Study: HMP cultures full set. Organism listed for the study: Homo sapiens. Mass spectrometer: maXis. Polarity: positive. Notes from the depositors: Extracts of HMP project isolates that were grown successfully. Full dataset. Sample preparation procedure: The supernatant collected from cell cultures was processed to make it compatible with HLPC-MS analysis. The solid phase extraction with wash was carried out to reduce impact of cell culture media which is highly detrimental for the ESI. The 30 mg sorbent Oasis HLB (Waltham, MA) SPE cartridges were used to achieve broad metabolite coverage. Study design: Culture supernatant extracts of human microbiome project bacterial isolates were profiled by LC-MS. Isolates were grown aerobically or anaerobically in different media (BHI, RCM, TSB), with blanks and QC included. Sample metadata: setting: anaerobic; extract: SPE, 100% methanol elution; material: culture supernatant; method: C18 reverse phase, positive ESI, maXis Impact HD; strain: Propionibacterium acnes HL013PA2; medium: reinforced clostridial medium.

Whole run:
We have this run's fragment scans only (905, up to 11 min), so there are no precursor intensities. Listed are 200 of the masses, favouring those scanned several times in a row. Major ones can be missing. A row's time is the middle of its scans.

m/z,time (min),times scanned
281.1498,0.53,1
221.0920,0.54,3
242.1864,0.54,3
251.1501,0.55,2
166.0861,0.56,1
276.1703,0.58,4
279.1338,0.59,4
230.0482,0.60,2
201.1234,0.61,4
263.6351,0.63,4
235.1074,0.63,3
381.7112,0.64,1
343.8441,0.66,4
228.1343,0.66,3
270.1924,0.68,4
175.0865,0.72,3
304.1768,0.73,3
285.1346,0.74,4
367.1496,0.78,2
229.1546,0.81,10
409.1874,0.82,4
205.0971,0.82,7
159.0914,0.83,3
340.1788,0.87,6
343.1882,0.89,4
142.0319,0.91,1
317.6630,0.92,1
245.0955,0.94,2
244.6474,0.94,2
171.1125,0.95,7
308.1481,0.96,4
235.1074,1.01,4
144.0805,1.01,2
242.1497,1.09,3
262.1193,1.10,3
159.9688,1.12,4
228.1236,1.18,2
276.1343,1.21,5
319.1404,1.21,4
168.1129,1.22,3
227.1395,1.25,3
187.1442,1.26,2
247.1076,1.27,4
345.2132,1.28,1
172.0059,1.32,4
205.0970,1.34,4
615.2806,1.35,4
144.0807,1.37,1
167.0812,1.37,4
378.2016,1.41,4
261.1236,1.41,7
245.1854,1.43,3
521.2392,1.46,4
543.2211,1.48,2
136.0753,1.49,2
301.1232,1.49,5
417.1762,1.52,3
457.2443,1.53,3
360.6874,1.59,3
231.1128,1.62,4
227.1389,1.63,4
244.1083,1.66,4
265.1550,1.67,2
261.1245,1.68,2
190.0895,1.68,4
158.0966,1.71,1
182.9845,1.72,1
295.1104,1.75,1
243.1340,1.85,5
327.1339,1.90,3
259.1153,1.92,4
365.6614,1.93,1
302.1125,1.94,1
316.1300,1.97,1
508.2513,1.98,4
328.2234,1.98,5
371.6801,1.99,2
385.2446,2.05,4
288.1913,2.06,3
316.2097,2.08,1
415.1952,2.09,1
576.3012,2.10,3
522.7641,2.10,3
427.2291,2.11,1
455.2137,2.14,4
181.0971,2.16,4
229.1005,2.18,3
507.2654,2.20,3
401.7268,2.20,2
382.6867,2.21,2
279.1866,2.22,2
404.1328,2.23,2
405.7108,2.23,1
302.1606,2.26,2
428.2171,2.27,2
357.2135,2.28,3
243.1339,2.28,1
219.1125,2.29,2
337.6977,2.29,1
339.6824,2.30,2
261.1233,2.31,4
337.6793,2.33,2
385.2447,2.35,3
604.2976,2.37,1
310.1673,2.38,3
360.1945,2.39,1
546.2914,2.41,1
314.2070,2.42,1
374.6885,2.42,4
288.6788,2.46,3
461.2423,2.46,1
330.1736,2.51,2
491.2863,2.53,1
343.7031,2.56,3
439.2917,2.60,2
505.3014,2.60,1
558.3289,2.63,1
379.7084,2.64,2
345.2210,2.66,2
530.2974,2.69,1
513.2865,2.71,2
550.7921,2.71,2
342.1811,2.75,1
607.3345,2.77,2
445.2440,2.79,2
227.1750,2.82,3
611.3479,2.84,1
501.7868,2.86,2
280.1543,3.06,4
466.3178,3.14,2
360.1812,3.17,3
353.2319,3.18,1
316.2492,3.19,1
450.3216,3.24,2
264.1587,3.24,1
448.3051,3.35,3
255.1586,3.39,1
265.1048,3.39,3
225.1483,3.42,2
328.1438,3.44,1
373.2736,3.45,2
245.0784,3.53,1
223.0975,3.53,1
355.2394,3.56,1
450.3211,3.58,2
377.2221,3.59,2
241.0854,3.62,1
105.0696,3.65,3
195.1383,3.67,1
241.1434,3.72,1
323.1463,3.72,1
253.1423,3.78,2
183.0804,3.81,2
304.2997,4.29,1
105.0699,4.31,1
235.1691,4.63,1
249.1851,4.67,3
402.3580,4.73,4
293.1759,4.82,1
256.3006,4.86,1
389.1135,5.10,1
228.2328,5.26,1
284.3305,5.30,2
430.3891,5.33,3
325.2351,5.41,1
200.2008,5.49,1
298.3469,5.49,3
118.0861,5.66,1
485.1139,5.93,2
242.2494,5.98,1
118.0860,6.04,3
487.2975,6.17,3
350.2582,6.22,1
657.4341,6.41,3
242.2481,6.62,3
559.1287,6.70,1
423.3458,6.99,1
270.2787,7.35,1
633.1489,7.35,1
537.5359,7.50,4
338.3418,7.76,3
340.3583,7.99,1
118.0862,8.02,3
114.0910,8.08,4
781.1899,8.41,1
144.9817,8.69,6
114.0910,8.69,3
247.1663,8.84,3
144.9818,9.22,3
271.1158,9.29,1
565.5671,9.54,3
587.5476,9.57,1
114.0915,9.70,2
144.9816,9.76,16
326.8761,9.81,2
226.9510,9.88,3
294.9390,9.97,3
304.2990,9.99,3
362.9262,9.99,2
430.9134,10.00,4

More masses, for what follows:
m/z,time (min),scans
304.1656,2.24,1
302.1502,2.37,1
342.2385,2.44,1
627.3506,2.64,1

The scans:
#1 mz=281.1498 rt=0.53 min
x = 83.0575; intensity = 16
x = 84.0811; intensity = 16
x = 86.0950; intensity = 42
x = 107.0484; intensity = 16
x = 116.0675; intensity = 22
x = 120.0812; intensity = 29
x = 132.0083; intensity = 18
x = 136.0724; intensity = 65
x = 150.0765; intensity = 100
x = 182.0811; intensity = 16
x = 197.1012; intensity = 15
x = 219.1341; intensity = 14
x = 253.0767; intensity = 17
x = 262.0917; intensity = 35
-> Likely Tyrosyl-Valine, CC(C)C(NC(=O)C(N)Cc1ccc(O)cc1)C(=O)O or a close isomer (C14H20N2O4, [M+H]+). A better scan would help confirm this. Estimated probability 0.71.
Annotated peaks: 182.0811: C9H12NO3+ (loss of C5H9NO) | 150.0765: C5H12NO4+ (loss of C9H9N) | 120.0812: C8H10N+ (loss of C6H11NO4) | 107.0484: C7H7O+ (loss of C7H14N2O3) | 86.0950: C5H12N+ (loss of C9H9NO4) | 84.0811: C5H10N+ (loss of C9H11NO4)
Candidates for C14H20N2O4 [M+H]+, with the chance of each: 0.41 Tyrosyl-Valine, CC(C)C(NC(=O)C(N)Cc1ccc(O)cc1)C(=O)O | 0.03 Val-Tyr, CC(C)C(N)C(=O)NC(Cc1ccc(O)cc1)C(=O)O | 0.56 not listed

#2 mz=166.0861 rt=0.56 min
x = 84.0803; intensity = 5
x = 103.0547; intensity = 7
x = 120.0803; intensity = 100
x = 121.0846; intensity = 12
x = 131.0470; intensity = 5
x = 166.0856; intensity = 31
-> [M+H]+ of C9H11NO2, probably Phenylalanine, NC(Cc1ccccc1)C(=O)O. A better scan would help confirm this. Estimated probability 0.82.
Annotated peaks: 166.0856: C9H12NO2+ (precursor) | 120.0803: C8H10N+ phenylalanine immonium | 103.0547: C8H7+ (loss of CH5NO2) | 84.0803: C5H10N+ (loss of C4H2O2)
Candidates for C9H11NO2 [M+H]+, with the chance of each: 0.82 Phenylalanine, NC(Cc1ccccc1)C(=O)O | 0.18 not listed

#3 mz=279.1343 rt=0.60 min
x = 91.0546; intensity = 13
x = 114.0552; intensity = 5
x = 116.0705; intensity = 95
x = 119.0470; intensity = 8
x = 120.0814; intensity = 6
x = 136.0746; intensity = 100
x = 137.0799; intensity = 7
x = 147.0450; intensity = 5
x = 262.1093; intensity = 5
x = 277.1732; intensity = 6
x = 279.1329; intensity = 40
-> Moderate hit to tyrosyl-proline, NC(Cc1ccc(O)cc1)C(=O)N1CCCC1C(=O)O; C14H18N2O4 as [M+H]+. The formula is firmer than the structure.
Annotated peaks: 279.1329: C14H19N2O4+ (precursor) | 136.0746: C8H10NO+ (loss of C6H9NO3) | 120.0814: C8H10N+ (loss of C6H9NO4) | 116.0705: C5H10NO2+ (loss of C9H9NO2) | 114.0552: C5H8NO2+ (loss of C9H11NO2) | 91.0546: C7H7+ (loss of C7H12N2O4)

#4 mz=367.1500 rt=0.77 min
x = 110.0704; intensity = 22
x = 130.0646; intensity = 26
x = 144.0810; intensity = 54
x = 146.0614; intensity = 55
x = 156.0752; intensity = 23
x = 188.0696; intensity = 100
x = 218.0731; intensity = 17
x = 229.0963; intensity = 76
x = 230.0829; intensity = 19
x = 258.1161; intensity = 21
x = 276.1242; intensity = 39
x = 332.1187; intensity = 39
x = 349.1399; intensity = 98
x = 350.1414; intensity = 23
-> Likely 1-beta-D-Glucopyranosyl-L-tryptophan, NC(Cc1cn(C2OC(CO)C(O)C(O)C2O)c2ccccc12)C(=O)O or a close isomer (C17H22N2O7, [M+H]+). Estimated probability 0.72.
Annotated peaks: 349.1399: C17H21N2O6+ (loss of H2O) | 276.1242: C15H18NO4+ (loss of C2H5NO3) | 230.0829: C16H10N2+• | 229.0963: C13H13N2O2+ (loss of C4H10O5) | 218.0731: C16H10O+• | 188.0696: C11H10NO2+ (loss of C6H13NO5) | 144.0810: C10H10N+ | 130.0646: C9H8N+
Candidates for C17H22N2O7 [M+H]+, with the chance of each: 0.18 1-beta-D-Glucopyranosyl-L-tryptophan, NC(Cc1cn(C2OC(CO)C(O)C(O)C2O)c2ccccc12)C(=O)O | 0.11 Tryptophan 2-C-mannoside, NC(Cc1c(C2OC(CO)C(O)C(O)C2O)[nH]c2ccccc12)C(=O)O | 0.71 not listed

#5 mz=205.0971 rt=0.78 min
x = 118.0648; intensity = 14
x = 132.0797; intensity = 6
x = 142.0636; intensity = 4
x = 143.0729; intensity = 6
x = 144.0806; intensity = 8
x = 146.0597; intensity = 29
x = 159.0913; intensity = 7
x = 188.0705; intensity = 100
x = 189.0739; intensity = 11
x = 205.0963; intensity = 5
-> C11H12N2O2, seen as [M+H]+. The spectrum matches Tryptophan, [nH]1cc(CC(N)C(=O)O)c2ccccc12 (MSI level 2). The spectrum does not separate it from O=C(O)CNCc1c[nH]c2ccccc12. Class: Organoheterocyclic compounds / Indoles and derivatives.
Annotated peaks: 205.0963: C11H13N2O2+ (precursor) | 188.0705: C11H10NO2+ (loss of NH3) | 159.0913: C10H11N2+ (loss of CH2O2) | 146.0597: C9H8NO+ (loss of C2H5NO) | 144.0806: C10H10N+ (loss of CH3NO2) | 142.0636: C10H8N+ (loss of CH5NO2) | 132.0797: C9H10N+ (loss of C2H3NO2) | 118.0648: C8H8N+ (loss of C3H5NO2)

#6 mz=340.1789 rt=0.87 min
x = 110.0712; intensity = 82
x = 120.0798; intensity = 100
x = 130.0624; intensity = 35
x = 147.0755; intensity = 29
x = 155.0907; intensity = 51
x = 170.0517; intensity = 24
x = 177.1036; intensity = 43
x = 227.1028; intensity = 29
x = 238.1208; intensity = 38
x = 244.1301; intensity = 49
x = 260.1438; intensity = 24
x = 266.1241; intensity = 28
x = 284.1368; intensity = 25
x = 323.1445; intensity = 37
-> Likely Alogliptin, Cn1c(=O)cc(N2CCCC(N)C2)n(Cc2ccccc2C#N)c1=O or a close isomer (C18H21N5O2, [M+H]+). A better scan would help confirm this. Estimated probability 0.72.
Annotated peaks: 284.1368: C16H18N3O2+ (loss of C2H4N2) | 244.1301: C13H16N4O+• | 238.1208: C16H16NO+ (loss of C2H6N4O) | 120.0798: C8H10N+ | 110.0712: C5H8N3+
Candidates for C18H21N5O2 [M+H]+, with the chance of each: 0.44 Alogliptin, Cn1c(=O)cc(N2CCCC(N)C2)n(Cc2ccccc2C#N)c1=O | 0.56 not listed

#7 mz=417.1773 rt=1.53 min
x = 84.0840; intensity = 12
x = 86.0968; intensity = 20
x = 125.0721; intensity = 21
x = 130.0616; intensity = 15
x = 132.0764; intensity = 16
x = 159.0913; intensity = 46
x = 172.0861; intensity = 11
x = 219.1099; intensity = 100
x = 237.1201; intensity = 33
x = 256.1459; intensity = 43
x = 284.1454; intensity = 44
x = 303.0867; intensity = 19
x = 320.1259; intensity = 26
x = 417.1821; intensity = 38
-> Likely O=C(O)CC(NC(=O)C(Cc1c[nH]c2ccccc12)NC(=O)C1CCCN1)C(=O)O or a close isomer (C20H24N4O6, [M+H]+). A better scan would help confirm this. Estimated probability 0.73.
Annotated peaks: 284.1454: C12H20N4O4+• | 256.1459: C17H20O2+• | 172.0861: C10H10N3+ | 159.0913: C10H11N2+ | 132.0764: C4H10N3O2+ | 130.0616: C4H8N3O2+ | 86.0968: C5H12N+

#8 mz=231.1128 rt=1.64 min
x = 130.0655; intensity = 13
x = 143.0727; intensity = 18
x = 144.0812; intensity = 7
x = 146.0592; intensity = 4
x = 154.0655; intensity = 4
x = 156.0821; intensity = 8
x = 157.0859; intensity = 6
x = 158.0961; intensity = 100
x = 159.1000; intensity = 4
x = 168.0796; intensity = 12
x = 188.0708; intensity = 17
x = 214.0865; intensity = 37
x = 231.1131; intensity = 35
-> [M+H]+ of Tetrahydroharman-3-carboxylic acid (C13H14N2O2); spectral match. CC1NC(C(=O)O)Cc2c1[nH]c1ccccc21. Belongs to Alkaloids and derivatives > Harmala alkaloids.
Annotated peaks: 231.1131: C13H15N2O2+ (precursor) | 214.0865: C13H12NO2+ (loss of NH3) | 188.0708: C11H10NO2+ (loss of C2H5N) | 168.0796: C12H10N+ (loss of CH5NO2) | 158.0961: C11H12N+ (loss of C2H3NO2) | 154.0655: C11H8N+ (loss of C2H7NO2) | 146.0592: C9H8NO+ (loss of C4H7NO) | 144.0812: C10H10N+ (loss of C3H5NO2) | 143.0727: C10H9N+• | 130.0655: C9H8N+ indolylmethyl (quinolinium)

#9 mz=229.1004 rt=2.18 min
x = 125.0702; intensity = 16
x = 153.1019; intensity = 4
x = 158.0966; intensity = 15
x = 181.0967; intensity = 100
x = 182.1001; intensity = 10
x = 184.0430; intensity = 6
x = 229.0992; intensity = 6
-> Tentatively cyclo(methionylpropyl), CSCCC1NC(=O)C2CCCN2C1=O or a related isomer (C10H16N2O2S, [M+H]+). Estimated probability 0.64.
Annotated peaks: 229.0992: C10H17N2O2S+ (precursor) | 184.0430: C8H10NO2S+ (loss of C2H7N) | 181.0967: C9H13N2O2+ (loss of CH4S) | 153.1019: C8H13N2O+ (loss of C2H4OS) | 125.0702: C6H9N2O+ (loss of C4H8OS)

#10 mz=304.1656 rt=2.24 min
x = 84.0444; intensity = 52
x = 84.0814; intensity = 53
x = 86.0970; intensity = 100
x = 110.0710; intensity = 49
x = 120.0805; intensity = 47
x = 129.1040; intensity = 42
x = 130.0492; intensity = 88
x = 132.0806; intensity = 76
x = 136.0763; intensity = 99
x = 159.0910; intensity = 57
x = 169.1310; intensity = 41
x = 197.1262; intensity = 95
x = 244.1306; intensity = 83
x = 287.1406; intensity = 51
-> Tentatively Val-trp, CC(C)C(N)C(=O)NC(Cc1c[nH]c2ccccc12)C(=O)O or a related isomer (C16H21N3O3, [M+H]+). Estimated probability 0.68.
Annotated peaks: 244.1306: C15H18NO2+ (loss of CH4N2O) | 159.0910: C10H11N2+ (loss of C6H11NO3) | 136.0763: C8H10NO+ (loss of C8H12N2O2) | 132.0806: C9H10N+ (loss of C7H12N2O3) | 130.0492: C5H8NO3+ (loss of C11H14N2) | 120.0805: C8H10N+ (loss of C8H12N2O3) | 110.0710: C5H8N3+ (loss of C11H14O3) | 86.0970: C5H12N+ | 84.0814: C5H10N+ | 84.0444: C4H6NO+
Candidates for C16H21N3O3 [M+H]+, with the chance of each: 0.19 Val-trp, CC(C)C(N)C(=O)NC(Cc1c[nH]c2ccccc12)C(=O)O | 0.17 tryptophylvaline, CC(C)C(NC(=O)C(N)Cc1c[nH]c2ccccc12)C(=O)O | 0.64 not listed

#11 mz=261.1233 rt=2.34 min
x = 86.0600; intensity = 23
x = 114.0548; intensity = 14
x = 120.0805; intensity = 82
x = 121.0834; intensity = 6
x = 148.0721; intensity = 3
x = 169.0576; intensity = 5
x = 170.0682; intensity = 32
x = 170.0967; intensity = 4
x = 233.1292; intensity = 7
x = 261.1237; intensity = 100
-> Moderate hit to cyclo(Phe-4-Hyp), O=C1NC(Cc2ccccc2)C(=O)N2CC(O)CC12; C14H16N2O3 as [M+H]+. The formula is firmer than the structure. Belongs to Carboxylic acids and derivatives.
Annotated peaks: 261.1237: C14H17N2O3+ (precursor) | 233.1292: C13H17N2O2+ (loss of CO) | 170.0682: C7H10N2O3+• | 120.0805: C8H10N+ (loss of C6H7NO3) | 114.0548: C5H8NO2+ (loss of C9H9NO)

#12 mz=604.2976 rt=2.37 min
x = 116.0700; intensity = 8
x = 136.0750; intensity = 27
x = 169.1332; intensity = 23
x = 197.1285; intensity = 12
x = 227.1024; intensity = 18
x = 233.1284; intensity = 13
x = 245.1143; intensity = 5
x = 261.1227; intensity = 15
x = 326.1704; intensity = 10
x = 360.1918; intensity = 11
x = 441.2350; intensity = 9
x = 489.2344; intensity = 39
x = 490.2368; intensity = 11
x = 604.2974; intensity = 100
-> Likely beta-casochemotide-1, CC(C)C(NC(=O)C1CCCN1C(=O)C(N)Cc1ccc(O)cc1)C(=O)NC(CCC(=O)O)C(=O)N1CCCC1C(=O)O or a close isomer (C29H41N5O9, [M+H]+). Estimated probability 0.77. Likely class: Polypeptides.
Annotated peaks: 604.2974: C29H42N5O9+ (precursor) | 489.2344: C24H33N4O7+ (loss of C5H9NO2) | 360.1918: C19H26N3O4+ | 326.1704: C15H24N3O5+ | 261.1227: C14H17N2O3+ | 233.1284: C13H17N2O2+ | 227.1024: C10H15N2O4+ | 197.1285: C10H17N2O2+ | 169.1332: C9H17N2O+ | 136.0750: C8H10NO+ | 116.0700: C5H10NO2+

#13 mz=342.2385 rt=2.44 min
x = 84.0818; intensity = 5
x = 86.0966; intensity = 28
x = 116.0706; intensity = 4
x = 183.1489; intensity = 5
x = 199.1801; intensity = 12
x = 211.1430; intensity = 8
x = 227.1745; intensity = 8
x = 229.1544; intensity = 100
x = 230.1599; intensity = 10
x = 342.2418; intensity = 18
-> diprotin A, CCC(C)C(N)C(=O)N1CCCC1C(=O)NC(C(=O)O)C(C)CC or a close isomer (C17H31N3O4, [M+H]+). Estimated probability 0.91. Likely class: Carboxylic acids and derivatives.
Annotated peaks: 342.2418: C17H32N3O4+ (precursor) | 229.1544: C11H21N2O3+ (loss of C6H11NO) | 227.1745: C12H23N2O2+ (loss of C5H9NO2) | 211.1430: C11H19N2O2+ (loss of C6H13NO2) | 199.1801: C11H23N2O+ (loss of C6H9NO3) | 183.1489: C10H19N2O+ (loss of C7H13NO3) | 116.0706: C5H10NO2+ | 86.0966: C5H12N+ | 84.0818: C5H10N+
Candidates for C17H31N3O4 [M+H]+, with the chance of each: 0.32 diprotin A, CCC(C)C(N)C(=O)N1CCCC1C(=O)NC(C(=O)O)C(C)CC | 0.06 Leu-Pro-Ile, CCC(C)C(NC(=O)C1CCCN1C(=O)C(N)CC(C)C)C(=O)O | 0.04 Ile-Pro-Leu, CCC(C)C(N)C(=O)N1CCCC1C(=O)NC(CC(C)C)C(=O)O | 0.03 Leu-Pro-Leu, CC(C)CC(N)C(=O)N1CCCC1C(=O)NC(CC(C)C)C(=O)O | 0.55 not listed

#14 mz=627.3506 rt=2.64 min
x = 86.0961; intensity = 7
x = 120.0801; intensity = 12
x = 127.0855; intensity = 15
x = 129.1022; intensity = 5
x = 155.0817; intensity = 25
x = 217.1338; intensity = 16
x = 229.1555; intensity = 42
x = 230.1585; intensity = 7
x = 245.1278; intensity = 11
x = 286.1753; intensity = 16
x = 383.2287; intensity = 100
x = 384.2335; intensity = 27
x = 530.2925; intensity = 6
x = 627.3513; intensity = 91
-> Tentatively Isoleucine, L-prolyl-phenylalanyl-prolylglycyl-prolyl-, CCC(C)C(NC(=O)C1CCCN1C(=O)CNC(=O)C1CCCN1C(=O)C(Cc1ccccc1)NC(=O)C1CCCN1)C(=O)O or a related isomer (C32H46N6O7, [M+H]+). Estimated probability 0.70. Likely class: Polypeptides.
Annotated peaks: 627.3513: C32H47N6O7+ (precursor) | 530.2925: C27H40N5O6+ (loss of C5H7NO) | 383.2287: C18H31N4O5+ | 286.1753: C13H24N3O4+ | 245.1278: C14H17N2O2+ | 229.1555: C11H21N2O3+ | 217.1338: C13H17N2O+ | 155.0817: C7H11N2O2+ | 129.1022: C6H13N2O+ | 127.0855: C6H11N2O+ | 120.0801: C8H10N+ | 86.0961: C5H12N+

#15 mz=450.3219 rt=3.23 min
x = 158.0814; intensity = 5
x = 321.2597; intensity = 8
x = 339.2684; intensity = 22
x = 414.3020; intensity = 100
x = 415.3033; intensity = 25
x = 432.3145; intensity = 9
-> Tentative: Glycoursodeoxycholic acid (C26H43NO5, [M+H]+), CC(CCC(=O)NCC(=O)O)C1CCC2C3C(O)CC4CC(O)CCC4(C)C3CCC12C, or a close isomer. The spectrum does not separate it from Glycohyodeoxycholic acid (CC(CCC(=O)NCC(=O)O)C1CCC2C3CC(O)C4CC(O)CCC4(C)C3CCC12C).
Annotated peaks: 414.3020: C26H40NO3+ (loss of 2 H2O) | 339.2684: C24H35O+ | 158.0814: C7H12NO3+

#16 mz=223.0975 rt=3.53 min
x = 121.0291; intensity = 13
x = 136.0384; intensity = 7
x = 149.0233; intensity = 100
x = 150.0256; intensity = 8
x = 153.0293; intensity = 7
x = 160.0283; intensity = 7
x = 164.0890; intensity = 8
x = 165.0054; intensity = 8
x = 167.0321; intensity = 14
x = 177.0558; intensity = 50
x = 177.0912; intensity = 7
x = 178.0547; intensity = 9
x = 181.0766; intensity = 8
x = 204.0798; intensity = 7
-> [M+H]+ of C12H14O4, probably Diethyl phthalate, CCOC(=O)c1ccccc1C(=O)OCC. A better scan would help confirm this. Estimated probability 0.79.
Annotated peaks: 177.0912: C11H13O2+ (loss of CH2O2) | 167.0321: C8H7O4+ (loss of C4H8) | 149.0233: C8H5O3+ (loss of C4H10O) | 121.0291: C7H5O2+ (loss of C5H10O2)
Candidates for C12H14O4 [M+H]+, with the chance of each: 0.79 Diethyl phthalate, CCOC(=O)c1ccccc1C(=O)OCC | 0.21 not listed

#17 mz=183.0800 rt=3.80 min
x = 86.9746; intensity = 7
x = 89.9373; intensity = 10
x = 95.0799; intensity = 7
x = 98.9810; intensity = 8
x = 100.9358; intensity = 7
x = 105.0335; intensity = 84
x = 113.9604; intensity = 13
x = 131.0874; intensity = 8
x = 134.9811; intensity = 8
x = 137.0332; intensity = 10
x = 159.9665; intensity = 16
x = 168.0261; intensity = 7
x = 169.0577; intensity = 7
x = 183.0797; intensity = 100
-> Tentatively Benzophenone, O=C(c1ccccc1)c1ccccc1 or a related isomer (C13H10O, [M+H]+). Estimated probability 0.63.
Annotated peaks: 183.0797: C13H11O+ (precursor) | 105.0335: C7H5O+ (loss of C6H6)
Candidates for C13H10O [M+H]+, with the chance of each: 0.43 Benzophenone, O=C(c1ccccc1)c1ccccc1 | 0.04 Atractylodin, CC=CC#CC#CC=Cc1ccco1 | 0.53 not listed

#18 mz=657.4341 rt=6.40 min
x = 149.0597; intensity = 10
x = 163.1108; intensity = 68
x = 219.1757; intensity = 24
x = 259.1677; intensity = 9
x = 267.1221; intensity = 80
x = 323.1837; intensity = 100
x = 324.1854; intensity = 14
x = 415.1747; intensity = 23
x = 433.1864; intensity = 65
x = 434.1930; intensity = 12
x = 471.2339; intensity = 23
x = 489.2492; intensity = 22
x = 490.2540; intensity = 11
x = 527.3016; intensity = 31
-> [M+H]+ of C39H60O8; best candidate, uncertain: CC(C)(C)c1cc(CCC(=O)OCC(CO)(CO)COC(=O)CCc2cc(C(C)(C)C)c(O)c(C(C)(C)C)c2)cc(C(C)(C)C)c1O. Estimated probability 0.63.
Annotated peaks: 527.3016: C31H43O7+ (loss of C8H18O) | 489.2492: C27H37O8+ (loss of C12H24) | 471.2339: C27H35O7+ (loss of C12H26O) | 434.1930: C23H30O8+• | 433.1864: C23H29O8+ | 415.1747: C23H27O7+ | 323.1837: C18H27O5+ | 267.1221: C14H19O5+ | 259.1677: C17H23O2+ | 163.1108: C11H15O+ | 149.0597: C9H9O2+
Candidates for C39H60O8 [M+H]+, with the chance of each: 0.63 CC(C)(C)c1cc(CCC(=O)OCC(CO)(CO)COC(=O)CCc2cc(C(C)(C)C)c(O)c(C(C)(C)C)c2)cc(C(C)(C)C)c1O | 0.07 CC(C)(C)c1cc(CCC(=O)OCC(C)(COC(=O)CCc2cc(C(C)(C)C)c(O)c(C(C)(C)C)c2)C(O)O)cc(C(C)(C)C)c1O | 0.30 not listed

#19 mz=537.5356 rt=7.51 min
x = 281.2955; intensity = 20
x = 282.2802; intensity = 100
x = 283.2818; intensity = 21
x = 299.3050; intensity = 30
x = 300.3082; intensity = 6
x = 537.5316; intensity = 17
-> Tentatively N-[2-(hexadecanoylamino)ethyl]hexadecanamide, CCCCCCCCCCCCCCCC(=O)NCCNC(=O)CCCCCCCCCCCCCCC or a related isomer (C34H68N2O2, [M+H]+). Estimated probability 0.68. Likely class: Fatty Acyls.
Annotated peaks: 537.5316: C34H69N2O2+ (precursor) | 299.3050: C18H39N2O+ | 282.2802: C18H36NO+ | 281.2955: C18H37N2+

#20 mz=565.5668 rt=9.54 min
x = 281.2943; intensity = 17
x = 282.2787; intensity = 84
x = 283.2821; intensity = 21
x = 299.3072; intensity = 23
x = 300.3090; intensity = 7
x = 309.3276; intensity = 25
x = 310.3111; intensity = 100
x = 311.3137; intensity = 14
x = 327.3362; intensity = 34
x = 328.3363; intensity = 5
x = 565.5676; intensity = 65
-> Likely N-[2-(hexadecanoylamino)ethyl]octadecanamide, CCCCCCCCCCCCCCCCCC(=O)NCCNC(=O)CCCCCCCCCCCCCCC or a close isomer (C36H72N2O2, [M+H]+). Estimated probability 0.73. Likely class: Fatty Acyls.
Annotated peaks: 565.5676: C36H73N2O2+ (precursor) | 327.3362: C20H43N2O+ | 310.3111: C20H40NO+ | 309.3276: C20H41N2+ | 282.2787: C18H36NO+ | 281.2943: C18H37N2+

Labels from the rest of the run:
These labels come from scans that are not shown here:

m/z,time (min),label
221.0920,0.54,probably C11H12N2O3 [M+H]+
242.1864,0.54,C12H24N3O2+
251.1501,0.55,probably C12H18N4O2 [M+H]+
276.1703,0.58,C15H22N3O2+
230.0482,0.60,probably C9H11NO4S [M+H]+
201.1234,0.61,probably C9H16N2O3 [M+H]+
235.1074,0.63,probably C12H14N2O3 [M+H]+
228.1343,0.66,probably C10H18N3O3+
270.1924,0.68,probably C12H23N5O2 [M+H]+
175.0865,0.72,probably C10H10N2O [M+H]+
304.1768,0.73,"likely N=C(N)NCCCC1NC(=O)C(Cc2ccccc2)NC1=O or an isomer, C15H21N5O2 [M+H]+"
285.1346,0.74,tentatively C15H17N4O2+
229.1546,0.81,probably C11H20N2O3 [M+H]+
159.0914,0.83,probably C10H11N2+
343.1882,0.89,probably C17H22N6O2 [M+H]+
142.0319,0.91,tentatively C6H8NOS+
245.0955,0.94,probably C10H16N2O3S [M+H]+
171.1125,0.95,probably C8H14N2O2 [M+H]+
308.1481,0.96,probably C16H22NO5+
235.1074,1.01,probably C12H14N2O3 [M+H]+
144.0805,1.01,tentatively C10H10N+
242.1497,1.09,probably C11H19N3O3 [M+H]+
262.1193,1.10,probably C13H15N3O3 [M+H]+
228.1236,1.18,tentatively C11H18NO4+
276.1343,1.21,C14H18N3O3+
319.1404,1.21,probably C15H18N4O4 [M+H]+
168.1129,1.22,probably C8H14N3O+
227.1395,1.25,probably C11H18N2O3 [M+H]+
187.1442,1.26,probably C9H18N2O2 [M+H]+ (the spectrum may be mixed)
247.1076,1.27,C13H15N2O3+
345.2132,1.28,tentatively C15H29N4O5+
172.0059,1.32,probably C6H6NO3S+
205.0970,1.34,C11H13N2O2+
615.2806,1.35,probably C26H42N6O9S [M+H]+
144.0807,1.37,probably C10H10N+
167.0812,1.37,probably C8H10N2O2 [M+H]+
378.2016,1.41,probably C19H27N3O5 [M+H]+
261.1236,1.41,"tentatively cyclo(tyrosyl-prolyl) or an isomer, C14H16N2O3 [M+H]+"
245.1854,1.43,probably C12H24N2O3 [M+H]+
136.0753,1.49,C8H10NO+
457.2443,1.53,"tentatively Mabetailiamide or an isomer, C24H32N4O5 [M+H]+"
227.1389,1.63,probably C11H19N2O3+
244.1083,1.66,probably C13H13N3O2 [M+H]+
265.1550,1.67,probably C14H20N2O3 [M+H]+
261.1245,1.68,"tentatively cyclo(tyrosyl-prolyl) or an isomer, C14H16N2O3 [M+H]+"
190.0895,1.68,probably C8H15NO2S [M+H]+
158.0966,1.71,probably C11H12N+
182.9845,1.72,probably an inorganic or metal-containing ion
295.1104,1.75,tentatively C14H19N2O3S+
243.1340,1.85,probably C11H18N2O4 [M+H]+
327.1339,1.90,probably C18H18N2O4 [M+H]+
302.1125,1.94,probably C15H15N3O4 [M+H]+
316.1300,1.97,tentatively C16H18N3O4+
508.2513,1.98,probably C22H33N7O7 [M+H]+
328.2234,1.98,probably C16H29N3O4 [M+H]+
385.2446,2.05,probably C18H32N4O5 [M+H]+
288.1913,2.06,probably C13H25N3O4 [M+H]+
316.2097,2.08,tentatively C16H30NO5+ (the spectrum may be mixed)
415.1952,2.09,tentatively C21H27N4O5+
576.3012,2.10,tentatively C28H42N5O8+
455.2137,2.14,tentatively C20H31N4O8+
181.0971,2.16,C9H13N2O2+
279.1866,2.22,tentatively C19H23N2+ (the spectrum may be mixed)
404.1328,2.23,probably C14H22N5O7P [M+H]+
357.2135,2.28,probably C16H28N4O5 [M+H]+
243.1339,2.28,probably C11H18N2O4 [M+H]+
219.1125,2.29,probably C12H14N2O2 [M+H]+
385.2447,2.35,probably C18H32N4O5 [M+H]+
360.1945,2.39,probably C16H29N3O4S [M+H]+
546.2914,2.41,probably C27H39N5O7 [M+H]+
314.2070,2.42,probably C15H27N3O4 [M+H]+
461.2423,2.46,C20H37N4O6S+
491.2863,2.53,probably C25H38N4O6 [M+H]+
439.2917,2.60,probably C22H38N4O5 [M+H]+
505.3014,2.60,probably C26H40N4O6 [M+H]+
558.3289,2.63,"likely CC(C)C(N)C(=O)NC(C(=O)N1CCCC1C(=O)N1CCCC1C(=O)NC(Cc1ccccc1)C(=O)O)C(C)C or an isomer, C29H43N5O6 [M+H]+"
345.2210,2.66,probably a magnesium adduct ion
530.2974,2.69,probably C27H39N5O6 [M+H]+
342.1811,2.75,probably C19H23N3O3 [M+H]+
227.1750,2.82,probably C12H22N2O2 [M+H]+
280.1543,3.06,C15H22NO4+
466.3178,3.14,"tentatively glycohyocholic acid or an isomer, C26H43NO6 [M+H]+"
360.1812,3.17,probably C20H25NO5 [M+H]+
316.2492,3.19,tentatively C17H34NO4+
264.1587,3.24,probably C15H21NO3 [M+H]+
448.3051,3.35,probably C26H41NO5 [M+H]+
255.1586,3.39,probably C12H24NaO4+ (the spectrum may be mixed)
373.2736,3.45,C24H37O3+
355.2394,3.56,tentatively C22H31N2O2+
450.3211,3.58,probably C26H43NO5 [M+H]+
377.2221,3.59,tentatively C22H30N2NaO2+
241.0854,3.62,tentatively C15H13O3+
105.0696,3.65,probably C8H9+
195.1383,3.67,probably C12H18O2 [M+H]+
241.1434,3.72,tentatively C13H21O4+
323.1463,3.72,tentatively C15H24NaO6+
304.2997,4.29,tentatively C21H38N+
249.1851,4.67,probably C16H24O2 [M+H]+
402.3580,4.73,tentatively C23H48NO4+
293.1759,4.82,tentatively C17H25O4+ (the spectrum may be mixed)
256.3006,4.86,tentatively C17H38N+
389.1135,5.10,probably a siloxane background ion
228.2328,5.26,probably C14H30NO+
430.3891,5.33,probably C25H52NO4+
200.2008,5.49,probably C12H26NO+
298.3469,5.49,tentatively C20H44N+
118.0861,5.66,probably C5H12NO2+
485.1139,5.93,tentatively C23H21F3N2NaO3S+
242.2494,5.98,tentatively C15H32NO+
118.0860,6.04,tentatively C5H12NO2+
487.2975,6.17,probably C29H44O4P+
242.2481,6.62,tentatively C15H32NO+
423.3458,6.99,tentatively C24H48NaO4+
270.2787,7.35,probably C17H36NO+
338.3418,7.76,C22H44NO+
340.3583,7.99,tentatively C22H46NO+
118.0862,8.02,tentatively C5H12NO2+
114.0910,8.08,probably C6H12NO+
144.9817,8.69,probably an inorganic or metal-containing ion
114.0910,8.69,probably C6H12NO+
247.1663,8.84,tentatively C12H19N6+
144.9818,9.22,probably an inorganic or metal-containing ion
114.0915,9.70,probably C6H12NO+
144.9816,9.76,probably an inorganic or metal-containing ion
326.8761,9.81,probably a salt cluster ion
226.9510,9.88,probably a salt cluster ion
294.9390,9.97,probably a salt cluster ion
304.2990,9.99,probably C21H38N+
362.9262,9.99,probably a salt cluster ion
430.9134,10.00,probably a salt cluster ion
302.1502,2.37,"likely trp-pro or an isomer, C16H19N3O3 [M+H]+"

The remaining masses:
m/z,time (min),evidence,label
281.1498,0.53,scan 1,"likely Tyrosyl-Valine or an isomer, C14H20N2O4 [M+H]+"
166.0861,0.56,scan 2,"likely Phenylalanine, C9H11NO2 [M+H]+"
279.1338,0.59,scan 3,"tentatively tyrosyl-proline or an isomer, C14H18N2O4 [M+H]+"
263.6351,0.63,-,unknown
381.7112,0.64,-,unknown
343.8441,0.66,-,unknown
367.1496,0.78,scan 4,"likely 1-beta-D-Glucopyranosyl-L-tryptophan or an isomer, C17H22N2O7 [M+H]+"
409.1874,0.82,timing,probably [2M+H]+ of the molecule that gives 205.0971 (putatively Tryptophan or an isomer)
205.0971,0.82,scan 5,"putatively Tryptophan or an isomer, C11H12N2O2 [M+H]+"
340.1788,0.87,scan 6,"likely Alogliptin or an isomer, C18H21N5O2 [M+H]+"
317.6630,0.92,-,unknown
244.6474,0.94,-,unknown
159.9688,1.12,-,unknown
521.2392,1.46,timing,probably [2M+H]+ of the molecule that gives 261.1236 (tentatively cyclo(tyrosyl-prolyl) or an isomer)
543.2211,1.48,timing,probably [2M+Na]+ of the molecule that gives 261.1236 (tentatively cyclo(tyrosyl-prolyl) or an isomer)
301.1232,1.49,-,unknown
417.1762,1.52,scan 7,"likely O=C(O)CC(NC(=O)C(Cc1c[nH]c2ccccc12)NC(=O)C1CCCN1)C(=O)O or an isomer, C20H24N4O6 [M+H]+"
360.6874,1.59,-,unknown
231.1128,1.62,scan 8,"putatively Tetrahydroharman-3-carboxylic acid, C13H14N2O2 [M+H]+"
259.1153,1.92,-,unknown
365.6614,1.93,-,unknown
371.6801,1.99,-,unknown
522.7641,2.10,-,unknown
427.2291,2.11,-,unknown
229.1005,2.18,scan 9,"tentatively cyclo(methionylpropyl) or an isomer, C10H16N2O2S [M+H]+"
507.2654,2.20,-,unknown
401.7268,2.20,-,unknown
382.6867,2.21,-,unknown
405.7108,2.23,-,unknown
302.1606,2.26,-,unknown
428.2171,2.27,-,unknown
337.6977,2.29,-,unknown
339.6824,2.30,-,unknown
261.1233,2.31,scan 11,"tentatively cyclo(Phe-4-Hyp) or an isomer, C14H16N2O3 [M+H]+"
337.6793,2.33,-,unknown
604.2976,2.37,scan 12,"likely beta-casochemotide-1 or an isomer, C29H41N5O9 [M+H]+"
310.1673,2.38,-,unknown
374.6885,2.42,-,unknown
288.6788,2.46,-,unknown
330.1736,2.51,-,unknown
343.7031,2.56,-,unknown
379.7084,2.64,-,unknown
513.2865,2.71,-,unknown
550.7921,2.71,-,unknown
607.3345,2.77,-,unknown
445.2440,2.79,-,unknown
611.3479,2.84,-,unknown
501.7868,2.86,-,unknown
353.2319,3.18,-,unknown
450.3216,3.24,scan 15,"tentatively Glycoursodeoxycholic acid or an isomer, C26H43NO5 [M+H]+"
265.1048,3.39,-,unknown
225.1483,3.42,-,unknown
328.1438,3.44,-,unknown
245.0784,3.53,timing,"probably [M+Na]+ of the molecule that gives 223.0975 (likely Diethyl phthalate), usually a lab contaminant"
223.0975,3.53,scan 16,"likely Diethyl phthalate, C12H14O4 [M+H]+, usually a lab contaminant"
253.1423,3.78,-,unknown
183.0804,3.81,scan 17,"tentatively Benzophenone or an isomer, C13H10O [M+H]+, usually a lab contaminant"
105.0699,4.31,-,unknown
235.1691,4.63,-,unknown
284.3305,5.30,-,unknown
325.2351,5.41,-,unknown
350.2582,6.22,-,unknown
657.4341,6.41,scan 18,"tentatively CC(C)(C)c1cc(CCC(=O)OCC(CO)(CO)COC(=O)CCc2cc(C(C)(C)C)c(O)c(C(C)(C)C)c2)cc(C(C)(C)C)c1O, C39H60O8 [M+H]+, usually a lab contaminant"
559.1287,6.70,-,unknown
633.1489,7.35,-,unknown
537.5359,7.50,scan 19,"tentatively N-[2-(hexadecanoylamino)ethyl]hexadecanamide or an isomer, C34H68N2O2 [M+H]+, usually a lab contaminant"
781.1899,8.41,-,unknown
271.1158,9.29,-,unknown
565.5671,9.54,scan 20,"likely N-[2-(hexadecanoylamino)ethyl]octadecanamide or an isomer, C36H72N2O2 [M+H]+, usually a lab contaminant"
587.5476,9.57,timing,"probably [M+Na]+ of the molecule that gives 565.5671 (likely N-[2-(hexadecanoylamino)ethyl]octadecanamide or an isomer), usually a lab contaminant"
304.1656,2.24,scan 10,"tentatively Val-trp or an isomer, C16H21N3O3 [M+H]+"
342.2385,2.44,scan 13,"diprotin A or an isomer, C17H31N3O4 [M+H]+"
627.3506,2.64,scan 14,"tentatively Isoleucine, L-prolyl-phenylalanyl-prolylglycyl-prolyl- or an isomer, C32H46N6O7 [M+H]+"

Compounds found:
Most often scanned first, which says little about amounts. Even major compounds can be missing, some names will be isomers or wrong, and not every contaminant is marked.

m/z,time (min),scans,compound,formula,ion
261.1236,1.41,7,tentatively cyclo(tyrosyl-prolyl) or an isomer,C14H16N2O3,[M+H]+
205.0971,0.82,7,putatively Tryptophan or an isomer,C11H12N2O2,[M+H]+
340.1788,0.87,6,likely Alogliptin or an isomer,C18H21N5O2,[M+H]+
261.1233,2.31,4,tentatively cyclo(Phe-4-Hyp) or an isomer,C14H16N2O3,[M+H]+
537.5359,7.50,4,"tentatively N-[2-(hexadecanoylamino)ethyl]hexadecanamide or an isomer, usually a lab contaminant",C34H68N2O2,[M+H]+
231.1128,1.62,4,putatively Tetrahydroharman-3-carboxylic acid,C13H14N2O2,[M+H]+
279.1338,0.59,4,tentatively tyrosyl-proline or an isomer,C14H18N2O4,[M+H]+
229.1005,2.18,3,tentatively cyclo(methionylpropyl) or an isomer,C10H16N2O2S,[M+H]+
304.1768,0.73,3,likely N=C(N)NCCCC1NC(=O)C(Cc2ccccc2)NC1=O or an isomer,C15H21N5O2,[M+H]+
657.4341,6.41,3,"tentatively CC(C)(C)c1cc(CCC(=O)OCC(CO)(CO)COC(=O)CCc2cc(C(C)(C)C)c(O)c(C(C)(C)C)c2)cc(C(C)(C)C)c1O, usually a lab contaminant",C39H60O8,[M+H]+
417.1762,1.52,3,likely O=C(O)CC(NC(=O)C(Cc1c[nH]c2ccccc12)NC(=O)C1CCCN1)C(=O)O or an isomer,C20H24N4O6,[M+H]+
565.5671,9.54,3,"likely N-[2-(hexadecanoylamino)ethyl]octadecanamide or an isomer, usually a lab contaminant",C36H72N2O2,[M+H]+
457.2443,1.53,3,tentatively Mabetailiamide or an isomer,C24H32N4O5,[M+H]+
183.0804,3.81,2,"tentatively Benzophenone or an isomer, usually a lab contaminant",C13H10O,[M+H]+
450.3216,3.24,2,tentatively Glycoursodeoxycholic acid or an isomer,C26H43NO5,[M+H]+
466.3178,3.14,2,tentatively glycohyocholic acid or an isomer,C26H43NO6,[M+H]+
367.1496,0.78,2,likely 1-beta-D-Glucopyranosyl-L-tryptophan or an isomer,C17H22N2O7,[M+H]+
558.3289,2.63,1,likely CC(C)C(N)C(=O)NC(C(=O)N1CCCC1C(=O)N1CCCC1C(=O)NC(Cc1ccccc1)C(=O)O)C(C)C or an isomer,C29H43N5O6,[M+H]+
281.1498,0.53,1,likely Tyrosyl-Valine or an isomer,C14H20N2O4,[M+H]+
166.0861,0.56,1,likely Phenylalanine,C9H11NO2,[M+H]+
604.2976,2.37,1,likely beta-casochemotide-1 or an isomer,C29H41N5O9,[M+H]+
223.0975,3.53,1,"likely Diethyl phthalate, usually a lab contaminant",C12H14O4,[M+H]+
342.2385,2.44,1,diprotin A or an isomer,C17H31N3O4,[M+H]+
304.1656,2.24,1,tentatively Val-trp or an isomer,C16H21N3O3,[M+H]+
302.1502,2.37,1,likely trp-pro or an isomer,C16H19N3O3,[M+H]+
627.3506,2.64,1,"tentatively Isoleucine, L-prolyl-phenylalanyl-prolylglycyl-prolyl- or an isomer",C32H46N6O7,[M+H]+